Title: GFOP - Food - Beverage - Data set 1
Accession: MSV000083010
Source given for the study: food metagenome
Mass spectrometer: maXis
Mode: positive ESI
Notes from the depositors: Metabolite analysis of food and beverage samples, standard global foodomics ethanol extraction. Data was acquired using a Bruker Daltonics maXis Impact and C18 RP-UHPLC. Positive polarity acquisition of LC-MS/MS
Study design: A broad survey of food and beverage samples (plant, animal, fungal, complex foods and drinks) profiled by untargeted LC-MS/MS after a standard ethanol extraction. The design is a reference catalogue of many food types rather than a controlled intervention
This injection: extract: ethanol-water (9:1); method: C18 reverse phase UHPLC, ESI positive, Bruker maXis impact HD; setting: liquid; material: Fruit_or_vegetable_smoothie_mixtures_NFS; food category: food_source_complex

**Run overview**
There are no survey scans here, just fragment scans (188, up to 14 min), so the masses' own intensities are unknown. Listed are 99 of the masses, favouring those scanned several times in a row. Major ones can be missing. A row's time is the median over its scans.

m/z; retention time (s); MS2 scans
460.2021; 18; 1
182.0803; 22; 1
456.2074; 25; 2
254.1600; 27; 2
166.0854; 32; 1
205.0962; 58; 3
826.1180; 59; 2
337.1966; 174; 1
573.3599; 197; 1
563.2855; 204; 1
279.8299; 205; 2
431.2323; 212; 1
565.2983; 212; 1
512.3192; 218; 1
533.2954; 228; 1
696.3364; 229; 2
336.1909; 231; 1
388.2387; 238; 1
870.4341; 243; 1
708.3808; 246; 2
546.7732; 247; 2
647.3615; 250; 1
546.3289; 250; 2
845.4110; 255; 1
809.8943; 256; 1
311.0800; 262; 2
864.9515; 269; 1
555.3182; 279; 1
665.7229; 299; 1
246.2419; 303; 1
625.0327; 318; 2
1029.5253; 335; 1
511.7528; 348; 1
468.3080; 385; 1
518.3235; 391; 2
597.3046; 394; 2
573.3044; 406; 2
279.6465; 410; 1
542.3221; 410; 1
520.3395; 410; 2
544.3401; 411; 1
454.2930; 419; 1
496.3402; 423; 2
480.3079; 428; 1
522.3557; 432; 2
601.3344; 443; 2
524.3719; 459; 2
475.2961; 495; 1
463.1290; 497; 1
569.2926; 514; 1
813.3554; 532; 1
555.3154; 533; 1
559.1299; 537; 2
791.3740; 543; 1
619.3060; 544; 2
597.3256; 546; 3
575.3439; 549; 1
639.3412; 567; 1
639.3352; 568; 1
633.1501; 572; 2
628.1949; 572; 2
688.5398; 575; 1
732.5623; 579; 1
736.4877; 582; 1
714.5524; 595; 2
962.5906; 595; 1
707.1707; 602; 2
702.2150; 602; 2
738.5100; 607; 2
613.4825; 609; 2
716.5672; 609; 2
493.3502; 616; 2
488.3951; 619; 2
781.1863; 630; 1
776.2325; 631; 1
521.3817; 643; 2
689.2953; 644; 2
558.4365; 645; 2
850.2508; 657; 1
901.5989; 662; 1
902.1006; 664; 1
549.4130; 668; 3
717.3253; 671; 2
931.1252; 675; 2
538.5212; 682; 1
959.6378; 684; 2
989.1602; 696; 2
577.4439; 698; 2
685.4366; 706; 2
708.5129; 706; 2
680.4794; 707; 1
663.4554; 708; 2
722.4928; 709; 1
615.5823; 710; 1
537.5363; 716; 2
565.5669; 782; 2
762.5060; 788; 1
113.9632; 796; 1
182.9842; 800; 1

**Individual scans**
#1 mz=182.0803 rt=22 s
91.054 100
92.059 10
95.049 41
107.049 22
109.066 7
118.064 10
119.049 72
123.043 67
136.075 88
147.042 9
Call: Neutral formula C9H11NO3 ([M+H]+); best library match Tyrosine, SMILES NC(Cc1ccc(O)cc1)C(=O)O. The spectrum does not separate it from 3-Hydroxyphenylalanine (NC(Cc1cccc(O)c1)C(=O)O). Belongs to Organic acids and derivatives / Carboxylic acids and derivatives.
Peak formulas, by exact mass:
  91.054: C7H7+ (loss of C2H5NO3)
  95.049: C6H7O+ (loss of C3H5NO2)
  118.064: C8H8N+ (loss of CH2O2 + H2O)
  119.049: C8H7O+ (loss of CH5NO2)
  123.043: C7H7O2+ (loss of C2H5NO)
  136.075: C8H10NO+ (loss of CH2O2)

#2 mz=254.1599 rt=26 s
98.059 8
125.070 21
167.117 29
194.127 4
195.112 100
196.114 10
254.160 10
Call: Tentatively Verpacamide A, NC(N)=NCCCC1NC(=O)C2CCCN2C1=O or a related isomer (C11H19N5O2, [M+H]+). Estimated probability 0.68. Likely class: Carboxylic acids and derivatives.
Peak formulas, by exact mass:
  98.059: C5H8NO+ (loss of C6H12N4O)
  125.070: C6H9N2O+ (loss of C5H11N3O)
  167.117: C9H15N2O+ (loss of C2H5N3O)
  194.127: C10H16N3O+ (loss of CH4N2O)
  195.112: C10H15N2O2+ (loss of CH5N3)
  254.160: precursor

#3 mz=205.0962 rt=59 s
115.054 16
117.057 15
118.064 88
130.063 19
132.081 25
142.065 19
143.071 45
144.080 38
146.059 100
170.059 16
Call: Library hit: Tryptophan; C11H12N2O2; [M+H]+; NC(Cc1c[nH]c2ccccc12)C(=O)O. (Organoheterocyclic compounds / Indoles and derivatives).
Peak formulas, by exact mass:
  115.054: C9H7+ (loss of C2H6N2O2)
  118.064: C8H8N+ (*c1c[nH]c2ccccc12)
  130.063: C9H8N+ indolylmethyl (quinolinium)
  132.081: C9H10N+ (*Cc1c[nH]c2ccccc12)
  142.065: C10H8N+ (loss of CH5NO2)
  144.080: C10H10N+ (loss of CH3NO2)
  146.059: C9H8NO+ (loss of C2H5NO)
  170.059: C11H8NO+ (loss of H2O + NH3)

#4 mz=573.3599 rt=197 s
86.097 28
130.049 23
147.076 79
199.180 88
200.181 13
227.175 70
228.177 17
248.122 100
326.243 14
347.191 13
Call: Tentatively CCC(C)C(NC(=O)C(N)CC(C)C)C(=O)NC(C(=O)NC(C(=O)NC(CCC(N)=O)C(=O)O)C(C)O)C(C)C or a related isomer (C26H48N6O8, [M+H]+). Estimated probability 0.52.
Candidates for C26H48N6O8 [M+H]+, with the chance of each:
  CCC(C)C(NC(=O)C(N)CC(C)C)C(=O)NC(C(=O)NC(C(=O)NC(CCC(N)=O)C(=O)O)C(C)O)C(C)C 25%
  other 75%
Peak formulas, by exact mass:
  86.097: C5H12N+
  130.049: C5H8NO3+
  147.076: C5H11N2O3+
  199.180: C11H23N2O+
  227.175: C12H23N2O2+
  248.122: C9H18N3O5+
  326.243: C17H32N3O3+
  347.191: C14H27N4O6+

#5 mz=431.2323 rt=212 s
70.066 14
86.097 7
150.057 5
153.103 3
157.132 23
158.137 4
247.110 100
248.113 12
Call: Tentatively CCC(C)C(NC(=O)C(C)N)C(=O)N1CCCC1C(=O)NC(CCSC)C(=O)O or a related isomer (C19H34N4O5S, [M+H]+). Estimated probability 0.51.
Candidates for C19H34N4O5S [M+H]+, with the chance of each:
  CCC(C)C(NC(=O)C(C)N)C(=O)N1CCCC1C(=O)NC(CCSC)C(=O)O 35%
  CSCCC(NC(=O)C1CCCN1C(=O)C(CC(C)C)NC(=O)C(C)N)C(=O)O 18%
  other 47%
Peak formulas, by exact mass:
  70.066: C4H8N+
  86.097: C5H12N+
  150.057: C5H12NO2S+
  157.132: C8H17N2O+
  247.110: C10H19N2O3S+ (loss of C9H16N2O2)

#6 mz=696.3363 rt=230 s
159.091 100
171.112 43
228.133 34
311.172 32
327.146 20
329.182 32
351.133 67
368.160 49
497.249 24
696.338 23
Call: Tentatively CC(NC(=O)C(N)C(C)C)C(=O)NCC(=O)NC(C(=O)NC(Cc1c[nH]c2ccccc12)C(=O)NC(Cc1ccc(O)cc1)C(=O)O)C(C)O or a related isomer (C34H45N7O9, [M+H]+). Estimated probability 0.52. Likely class: Polypeptides.
Candidates for C34H45N7O9 [M+H]+, with the chance of each:
  CC(NC(=O)C(N)C(C)C)C(=O)NCC(=O)NC(C(=O)NC(Cc1c[nH]c2ccccc12)C(=O)NC(Cc1ccc(O)cc1)C(=O)O)C(C)O 41%
  other 59%
Peak formulas, by exact mass:
  159.091: C10H11N2+
  171.112: C8H15N2O2+
  228.133: C10H18N3O3+
  696.338: precursor

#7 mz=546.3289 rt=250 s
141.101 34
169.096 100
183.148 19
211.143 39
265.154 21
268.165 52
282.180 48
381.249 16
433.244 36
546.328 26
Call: Tentatively CCC(C)C(N)C(=O)N1CCCC1C(=O)NC(C)C(=O)NC(C(=O)NC(Cc1ccccc1)C(=O)O)C(C)C or a related isomer (C28H43N5O6, [M+H]+). Estimated probability 0.52. Likely class: Polypeptides.
Candidates for C28H43N5O6 [M+H]+, with the chance of each:
  CCC(C)C(N)C(=O)N1CCCC1C(=O)NC(C)C(=O)NC(C(=O)NC(Cc1ccccc1)C(=O)O)C(C)C 41%
  CC(C)CC(N)C(=O)N1CCCC1C(=O)NC(C)C(=O)NC(C(=O)NC(Cc1ccccc1)C(=O)O)C(C)C (in silico) 4%
  other 55%
Peak formulas, by exact mass:
  141.101: C7H13N2O+
  169.096: C8H13N2O2+
  183.148: C10H19N2O+
  211.143: C11H19N2O2+
  265.154: C14H21N2O3+
  268.165: C13H22N3O3+
  282.180: C14H24N3O3+
  546.328: precursor

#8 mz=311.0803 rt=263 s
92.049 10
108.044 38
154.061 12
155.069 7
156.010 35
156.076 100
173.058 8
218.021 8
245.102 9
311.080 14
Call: Likely Sulfadimethoxine, COc1cc(NS(=O)(=O)c2ccc(N)cc2)nc(OC)n1 (C12H14N4O4S, [M+H]+). Estimated probability 0.79.
Candidates for C12H14N4O4S [M+H]+, with the chance of each:
  Sulfadimethoxine, COc1cc(NS(=O)(=O)c2ccc(N)cc2)nc(OC)n1 79%
  sulphamoprine, COc1cc(OC)nc(NS(=O)(=O)c2ccc(N)cc2)n1 9%
  Sulfadoxine, COc1ncnc(NS(=O)(=O)c2ccc(N)cc2)c1OC 5%
  other 7%
Peak formulas, by exact mass:
  92.049: C6H6N+ (*c1ccc(N)cc1)
  108.044: C6H6NO+
  154.061: C6H8N3O2+ (*Nc1cc(OC)nc(OC)n1)
  155.069: C8H11O3+ (loss of C4H4N4OS)
  156.010: C6H6NO2S+ (*S(=O)(=O)c1ccc(N)cc1)
  156.076: C6H10N3O2+ (*Nc1cc(OC)nc(OC)n1)
  218.021: C6H8N3O4S+ (*S(=O)(=O)Nc1cc(OC)nc(OC)n1)
  245.102: C12H13N4O2+ (loss of H2O2S)
  311.080: precursor

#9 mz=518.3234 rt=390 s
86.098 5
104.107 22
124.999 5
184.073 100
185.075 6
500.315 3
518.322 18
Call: LPC 18:3, C26H48NO7P, [M+H]+; lysophosphatidylcholine by its class-specific fragments.
Peak formulas, by exact mass:
  104.107: C5H14NO+
  124.999: C2H6O4P+
  184.073: C5H15NO4P+
  518.322: precursor

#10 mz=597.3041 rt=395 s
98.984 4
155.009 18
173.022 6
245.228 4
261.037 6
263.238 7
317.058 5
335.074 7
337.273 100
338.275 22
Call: Tentatively the lipid LPI 18:2 (C27H49O12P, [M+H]+). Estimated probability 0.67.
Peak formulas, by exact mass:
  155.009: C3H8O5P+
  335.074: C9H20O11P+
  337.273: C21H37O3+

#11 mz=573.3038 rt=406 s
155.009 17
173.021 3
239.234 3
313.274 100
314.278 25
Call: Probably LPI 16:0, C25H49O12P, as [M+H]+. Estimated probability 0.90.
Peak formulas, by exact mass:
  155.009: C3H8O5P+
  313.274: C19H37O3+

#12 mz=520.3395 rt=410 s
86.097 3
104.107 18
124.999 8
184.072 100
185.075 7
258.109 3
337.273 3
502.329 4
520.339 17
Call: Level 3: LPC 18:2 | C26H50NO7P | [M+H]+.
Peak formulas, by exact mass:
  104.107: C5H14NO+
  124.999: C2H6O4P+
  184.072: C5H15NO4P+
  502.329: C26H49NO6P+ (loss of H2O)
  520.339: precursor

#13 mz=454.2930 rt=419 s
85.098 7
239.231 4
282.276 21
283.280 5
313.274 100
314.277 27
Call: LPE 16:0, C21H44NO7P, [M+H]+; lysophosphatidylethanolamine by its class-specific fragments. The spectrum gives chain length, not branching or attachment site.
Peak formulas, by exact mass:
  282.276: C18H36NO+ (loss of C3H9O6P)
  313.274: C19H37O3+ (loss of C2H8NO4P)

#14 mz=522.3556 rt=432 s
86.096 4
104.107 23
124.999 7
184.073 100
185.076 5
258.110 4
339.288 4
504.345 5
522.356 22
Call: Lipid: LPC 18:1 (C26H52NO7P, [M+H]+).
Peak formulas, by exact mass:
  86.096: C5H12N+
  104.107: C5H14NO+
  124.999: C2H6O4P+
  184.073: C5H15NO4P+
  339.288: C21H39O3+ (loss of C5H14NO4P)
  504.345: C26H51NO6P+ (loss of H2O)
  522.356: precursor

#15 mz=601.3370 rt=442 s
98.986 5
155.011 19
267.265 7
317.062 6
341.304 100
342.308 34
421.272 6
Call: Probably LPI 18:0, C27H53O12P, as [M+H]+. Estimated probability 0.78.
Peak formulas, by exact mass:
  155.011: C3H8O5P+
  341.304: C21H41O3+
  421.272: C21H42O6P+ (loss of C6H12O6)

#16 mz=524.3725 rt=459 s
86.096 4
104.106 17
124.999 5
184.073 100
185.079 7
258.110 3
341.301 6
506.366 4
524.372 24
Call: Fragments are those of a lysophosphatidylcholine. Mass fits LPC 18:0, C26H54NO7P, as [M+H]+.
Peak formulas, by exact mass:
  86.096: C5H12N+
  104.106: C5H14NO+
  124.999: C2H6O4P+
  184.073: C5H15NO4P+
  524.372: precursor

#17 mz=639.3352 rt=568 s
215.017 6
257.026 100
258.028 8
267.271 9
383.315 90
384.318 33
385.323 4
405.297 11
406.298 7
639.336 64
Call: Tentatively CCCCCCCCCCCCCCCCCC(=O)OCC(COC(=O)C(OC(C)=O)C(OC(C)=O)C(=O)O)OC(C)=O or a related isomer (C31H52O12, [M+Na]+). Estimated probability 0.63. Likely class: Carboxylic acids and derivatives.
Peak formulas, by exact mass:
  257.026: C8H10NaO8+
  383.315: C23H43O4+
  639.336: precursor

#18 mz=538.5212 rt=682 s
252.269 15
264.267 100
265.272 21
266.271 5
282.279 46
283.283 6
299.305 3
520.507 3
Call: ceramide; Cer 18:1;O2/16:0; C34H67NO3; [M+H]+.
Peak formulas, by exact mass:
  252.269: C17H34N+
  264.267: C18H34N+
  282.279: C18H36NO+

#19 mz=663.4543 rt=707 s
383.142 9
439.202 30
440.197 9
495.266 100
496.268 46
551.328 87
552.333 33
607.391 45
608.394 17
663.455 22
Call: Level 2: Tris(2,4-di-tert-butylphenyl)phosphate | C42H63O4P | [M+H]+ | c1c(C(C)(C)C)ccc(OP(=O)(Oc2ccc(C(C)(C)C)cc2C(C)(C)C)Oc2ccc(C(C)(C)C)cc2C(C)(C)C)c1C(C)(C)C. Class: Organic acids and derivatives > Organic phosphoric acids and derivatives.
Peak formulas, by exact mass:
  439.202: C26H32O4P+
  495.266: C30H40O4P+ (loss of C12H24)
  551.328: C34H48O4P+ (loss of C8H16)
  607.391: C38H56O4P+ (loss of C4H8)
  663.455: precursor

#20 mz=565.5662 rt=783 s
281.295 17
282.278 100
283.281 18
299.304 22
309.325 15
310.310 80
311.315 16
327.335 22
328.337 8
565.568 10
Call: Tentatively N-[2-(hexadecanoylamino)ethyl]octadecanamide, CCCCCCCCCCCCCCCCCC(=O)NCCNC(=O)CCCCCCCCCCCCCCC or a related isomer (C36H72N2O2, [M+H]+). Estimated probability 0.64. Likely class: Fatty Acyls.
Peak formulas, by exact mass:
  281.295: C18H37N2+
  282.278: C18H36NO+
  299.304: C18H39N2O+
  309.325: C20H41N2+
  310.310: C20H40NO+
  327.335: C20H43N2O+
  565.568: precursor

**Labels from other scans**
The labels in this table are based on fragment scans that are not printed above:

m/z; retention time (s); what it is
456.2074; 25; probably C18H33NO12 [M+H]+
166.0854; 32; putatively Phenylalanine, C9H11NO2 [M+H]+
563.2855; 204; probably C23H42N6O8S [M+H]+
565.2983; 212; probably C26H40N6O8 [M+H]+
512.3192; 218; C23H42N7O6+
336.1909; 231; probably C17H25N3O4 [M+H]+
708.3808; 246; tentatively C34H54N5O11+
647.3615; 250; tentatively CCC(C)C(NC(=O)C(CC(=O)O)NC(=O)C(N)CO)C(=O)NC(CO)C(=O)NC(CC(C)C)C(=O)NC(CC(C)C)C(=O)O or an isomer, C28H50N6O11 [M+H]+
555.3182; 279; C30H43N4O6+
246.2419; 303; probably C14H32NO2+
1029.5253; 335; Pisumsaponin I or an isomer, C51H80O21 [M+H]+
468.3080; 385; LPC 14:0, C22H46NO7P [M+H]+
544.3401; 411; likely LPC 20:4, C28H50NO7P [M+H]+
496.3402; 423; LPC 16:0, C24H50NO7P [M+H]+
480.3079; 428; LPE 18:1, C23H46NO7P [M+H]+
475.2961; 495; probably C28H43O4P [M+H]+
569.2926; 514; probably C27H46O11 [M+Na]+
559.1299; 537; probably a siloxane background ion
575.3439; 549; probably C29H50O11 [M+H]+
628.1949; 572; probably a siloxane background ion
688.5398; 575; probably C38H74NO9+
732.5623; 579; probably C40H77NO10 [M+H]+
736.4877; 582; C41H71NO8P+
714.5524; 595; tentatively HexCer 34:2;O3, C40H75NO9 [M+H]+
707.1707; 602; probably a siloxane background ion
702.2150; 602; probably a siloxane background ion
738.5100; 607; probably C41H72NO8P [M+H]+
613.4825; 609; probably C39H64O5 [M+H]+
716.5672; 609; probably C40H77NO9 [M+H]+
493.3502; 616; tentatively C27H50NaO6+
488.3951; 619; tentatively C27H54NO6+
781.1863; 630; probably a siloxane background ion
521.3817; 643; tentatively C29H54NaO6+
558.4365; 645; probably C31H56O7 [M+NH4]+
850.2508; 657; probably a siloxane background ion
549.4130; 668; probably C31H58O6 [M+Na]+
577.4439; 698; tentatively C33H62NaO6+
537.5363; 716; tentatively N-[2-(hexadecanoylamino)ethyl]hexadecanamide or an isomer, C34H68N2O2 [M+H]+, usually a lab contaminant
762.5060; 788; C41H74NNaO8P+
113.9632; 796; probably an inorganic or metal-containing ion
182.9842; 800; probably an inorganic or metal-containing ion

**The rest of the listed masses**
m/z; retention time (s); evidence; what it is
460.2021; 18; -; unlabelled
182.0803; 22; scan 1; putatively Tyrosine or an isomer, C9H11NO3 [M+H]+
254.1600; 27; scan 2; tentatively Verpacamide A or an isomer, C11H19N5O2 [M+H]+
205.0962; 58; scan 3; putatively Tryptophan, C11H12N2O2 [M+H]+
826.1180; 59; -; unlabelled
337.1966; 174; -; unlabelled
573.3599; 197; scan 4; tentatively CCC(C)C(NC(=O)C(N)CC(C)C)C(=O)NC(C(=O)NC(C(=O)NC(CCC(N)=O)C(=O)O)C(C)O)C(C)C or an isomer, C26H48N6O8 [M+H]+
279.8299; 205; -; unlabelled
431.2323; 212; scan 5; tentatively CCC(C)C(NC(=O)C(C)N)C(=O)N1CCCC1C(=O)NC(CCSC)C(=O)O or an isomer, C19H34N4O5S [M+H]+
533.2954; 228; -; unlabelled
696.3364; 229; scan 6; tentatively CC(NC(=O)C(N)C(C)C)C(=O)NCC(=O)NC(C(=O)NC(Cc1c[nH]c2ccccc12)C(=O)NC(Cc1ccc(O)cc1)C(=O)O)C(C)O or an isomer, C34H45N7O9 [M+H]+
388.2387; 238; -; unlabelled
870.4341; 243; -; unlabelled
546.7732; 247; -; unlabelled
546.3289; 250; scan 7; tentatively CCC(C)C(N)C(=O)N1CCCC1C(=O)NC(C)C(=O)NC(C(=O)NC(Cc1ccccc1)C(=O)O)C(C)C or an isomer, C28H43N5O6 [M+H]+
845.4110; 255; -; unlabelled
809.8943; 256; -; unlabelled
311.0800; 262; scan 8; likely Sulfadimethoxine, C12H14N4O4S [M+H]+, often an added standard
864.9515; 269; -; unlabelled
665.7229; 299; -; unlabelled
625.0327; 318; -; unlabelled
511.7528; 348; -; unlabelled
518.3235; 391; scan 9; LPC 18:3, C26H48NO7P [M+H]+
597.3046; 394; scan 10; tentatively LPI 18:2, C27H49O12P [M+H]+
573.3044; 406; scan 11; likely LPI 16:0, C25H49O12P [M+H]+
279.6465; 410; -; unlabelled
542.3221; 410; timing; probably [M+Na]+ of the molecule that gives 520.3395 (LPC 18:2)
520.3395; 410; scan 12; LPC 18:2, C26H50NO7P [M+H]+
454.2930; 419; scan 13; LPE 16:0, C21H44NO7P [M+H]+
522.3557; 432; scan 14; LPC 18:1, C26H52NO7P [M+H]+
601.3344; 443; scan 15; likely LPI 18:0, C27H53O12P [M+H]+
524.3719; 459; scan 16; LPC 18:0, C26H54NO7P [M+H]+
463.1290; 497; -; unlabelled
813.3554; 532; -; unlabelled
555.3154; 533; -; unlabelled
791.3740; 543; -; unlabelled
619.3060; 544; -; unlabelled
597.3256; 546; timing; probably [M+Na]+ of the molecule that gives 575.3439 (C29H50O11)
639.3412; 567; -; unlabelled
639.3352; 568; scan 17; tentatively CCCCCCCCCCCCCCCCCC(=O)OCC(COC(=O)C(OC(C)=O)C(OC(C)=O)C(=O)O)OC(C)=O or an isomer, C31H52O12 [M+Na]+
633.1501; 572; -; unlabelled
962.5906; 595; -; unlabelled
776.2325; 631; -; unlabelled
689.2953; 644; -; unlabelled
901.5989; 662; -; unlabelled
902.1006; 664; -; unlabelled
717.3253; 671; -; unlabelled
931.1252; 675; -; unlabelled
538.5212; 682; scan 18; Cer 18:1;O2/16:0, C34H67NO3 [M+H]+
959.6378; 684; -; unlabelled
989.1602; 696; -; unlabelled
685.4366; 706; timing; probably [M+Na]+ of the molecule that gives 663.4554 (putatively Tris(2,4-di-tert-butylphenyl)phosphate), usually a lab contaminant
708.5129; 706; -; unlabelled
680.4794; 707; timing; probably [M+NH4]+ of the molecule that gives 663.4554 (putatively Tris(2,4-di-tert-butylphenyl)phosphate), usually a lab contaminant
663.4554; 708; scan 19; putatively Tris(2,4-di-tert-butylphenyl)phosphate, C42H63O4P [M+H]+, usually a lab contaminant
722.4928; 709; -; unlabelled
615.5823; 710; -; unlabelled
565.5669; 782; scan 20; tentatively N-[2-(hexadecanoylamino)ethyl]octadecanamide or an isomer, C36H72N2O2 [M+H]+, usually a lab contaminant

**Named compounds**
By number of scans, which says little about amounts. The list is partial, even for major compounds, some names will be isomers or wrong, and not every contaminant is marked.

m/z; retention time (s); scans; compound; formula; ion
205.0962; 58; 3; putatively Tryptophan; C11H12N2O2; [M+H]+
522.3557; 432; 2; LPC 18:1; C26H52NO7P; [M+H]+
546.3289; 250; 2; tentatively CCC(C)C(N)C(=O)N1CCCC1C(=O)NC(C)C(=O)NC(C(=O)NC(Cc1ccccc1)C(=O)O)C(C)C or an isomer; C28H43N5O6; [M+H]+
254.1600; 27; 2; tentatively Verpacamide A or an isomer; C11H19N5O2; [M+H]+
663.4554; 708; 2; putatively Tris(2,4-di-tert-butylphenyl)phosphate, usually a lab contaminant; C42H63O4P; [M+H]+
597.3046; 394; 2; tentatively LPI 18:2; C27H49O12P; [M+H]+
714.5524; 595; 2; tentatively HexCer 34:2;O3; C40H75NO9; [M+H]+
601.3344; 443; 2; likely LPI 18:0; C27H53O12P; [M+H]+
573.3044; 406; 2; likely LPI 16:0; C25H49O12P; [M+H]+
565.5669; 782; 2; tentatively N-[2-(hexadecanoylamino)ethyl]octadecanamide or an isomer, usually a lab contaminant; C36H72N2O2; [M+H]+
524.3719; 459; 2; LPC 18:0; C26H54NO7P; [M+H]+
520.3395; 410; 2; LPC 18:2; C26H50NO7P; [M+H]+
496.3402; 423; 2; LPC 16:0; C24H50NO7P; [M+H]+
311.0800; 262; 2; likely Sulfadimethoxine, often an added standard; C12H14N4O4S; [M+H]+
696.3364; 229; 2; tentatively CC(NC(=O)C(N)C(C)C)C(=O)NCC(=O)NC(C(=O)NC(Cc1c[nH]c2ccccc12)C(=O)NC(Cc1ccc(O)cc1)C(=O)O)C(C)O or an isomer; C34H45N7O9; [M+H]+
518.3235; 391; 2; LPC 18:3; C26H48NO7P; [M+H]+
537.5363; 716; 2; tentatively N-[2-(hexadecanoylamino)ethyl]hexadecanamide or an isomer, usually a lab contaminant; C34H68N2O2; [M+H]+
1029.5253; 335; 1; Pisumsaponin I or an isomer; C51H80O21; [M+H]+
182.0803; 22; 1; putatively Tyrosine or an isomer; C9H11NO3; [M+H]+
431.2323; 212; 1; tentatively CCC(C)C(NC(=O)C(C)N)C(=O)N1CCCC1C(=O)NC(CCSC)C(=O)O or an isomer; C19H34N4O5S; [M+H]+
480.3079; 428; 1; LPE 18:1; C23H46NO7P; [M+H]+
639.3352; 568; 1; tentatively CCCCCCCCCCCCCCCCCC(=O)OCC(COC(=O)C(OC(C)=O)C(OC(C)=O)C(=O)O)OC(C)=O or an isomer; C31H52O12; [M+Na]+
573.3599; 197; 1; tentatively CCC(C)C(NC(=O)C(N)CC(C)C)C(=O)NC(C(=O)NC(C(=O)NC(CCC(N)=O)C(=O)O)C(C)O)C(C)C or an isomer; C26H48N6O8; [M+H]+
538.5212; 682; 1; Cer 18:1;O2/16:0; C34H67NO3; [M+H]+
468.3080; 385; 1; LPC 14:0; C22H46NO7P; [M+H]+
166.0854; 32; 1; putatively Phenylalanine; C9H11NO2; [M+H]+
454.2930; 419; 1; LPE 16:0; C21H44NO7P; [M+H]+
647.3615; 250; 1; tentatively CCC(C)C(NC(=O)C(CC(=O)O)NC(=O)C(N)CO)C(=O)NC(CO)C(=O)NC(CC(C)C)C(=O)NC(CC(C)C)C(=O)O or an isomer; C28H50N6O11; [M+H]+
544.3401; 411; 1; likely LPC 20:4; C28H50NO7P; [M+H]+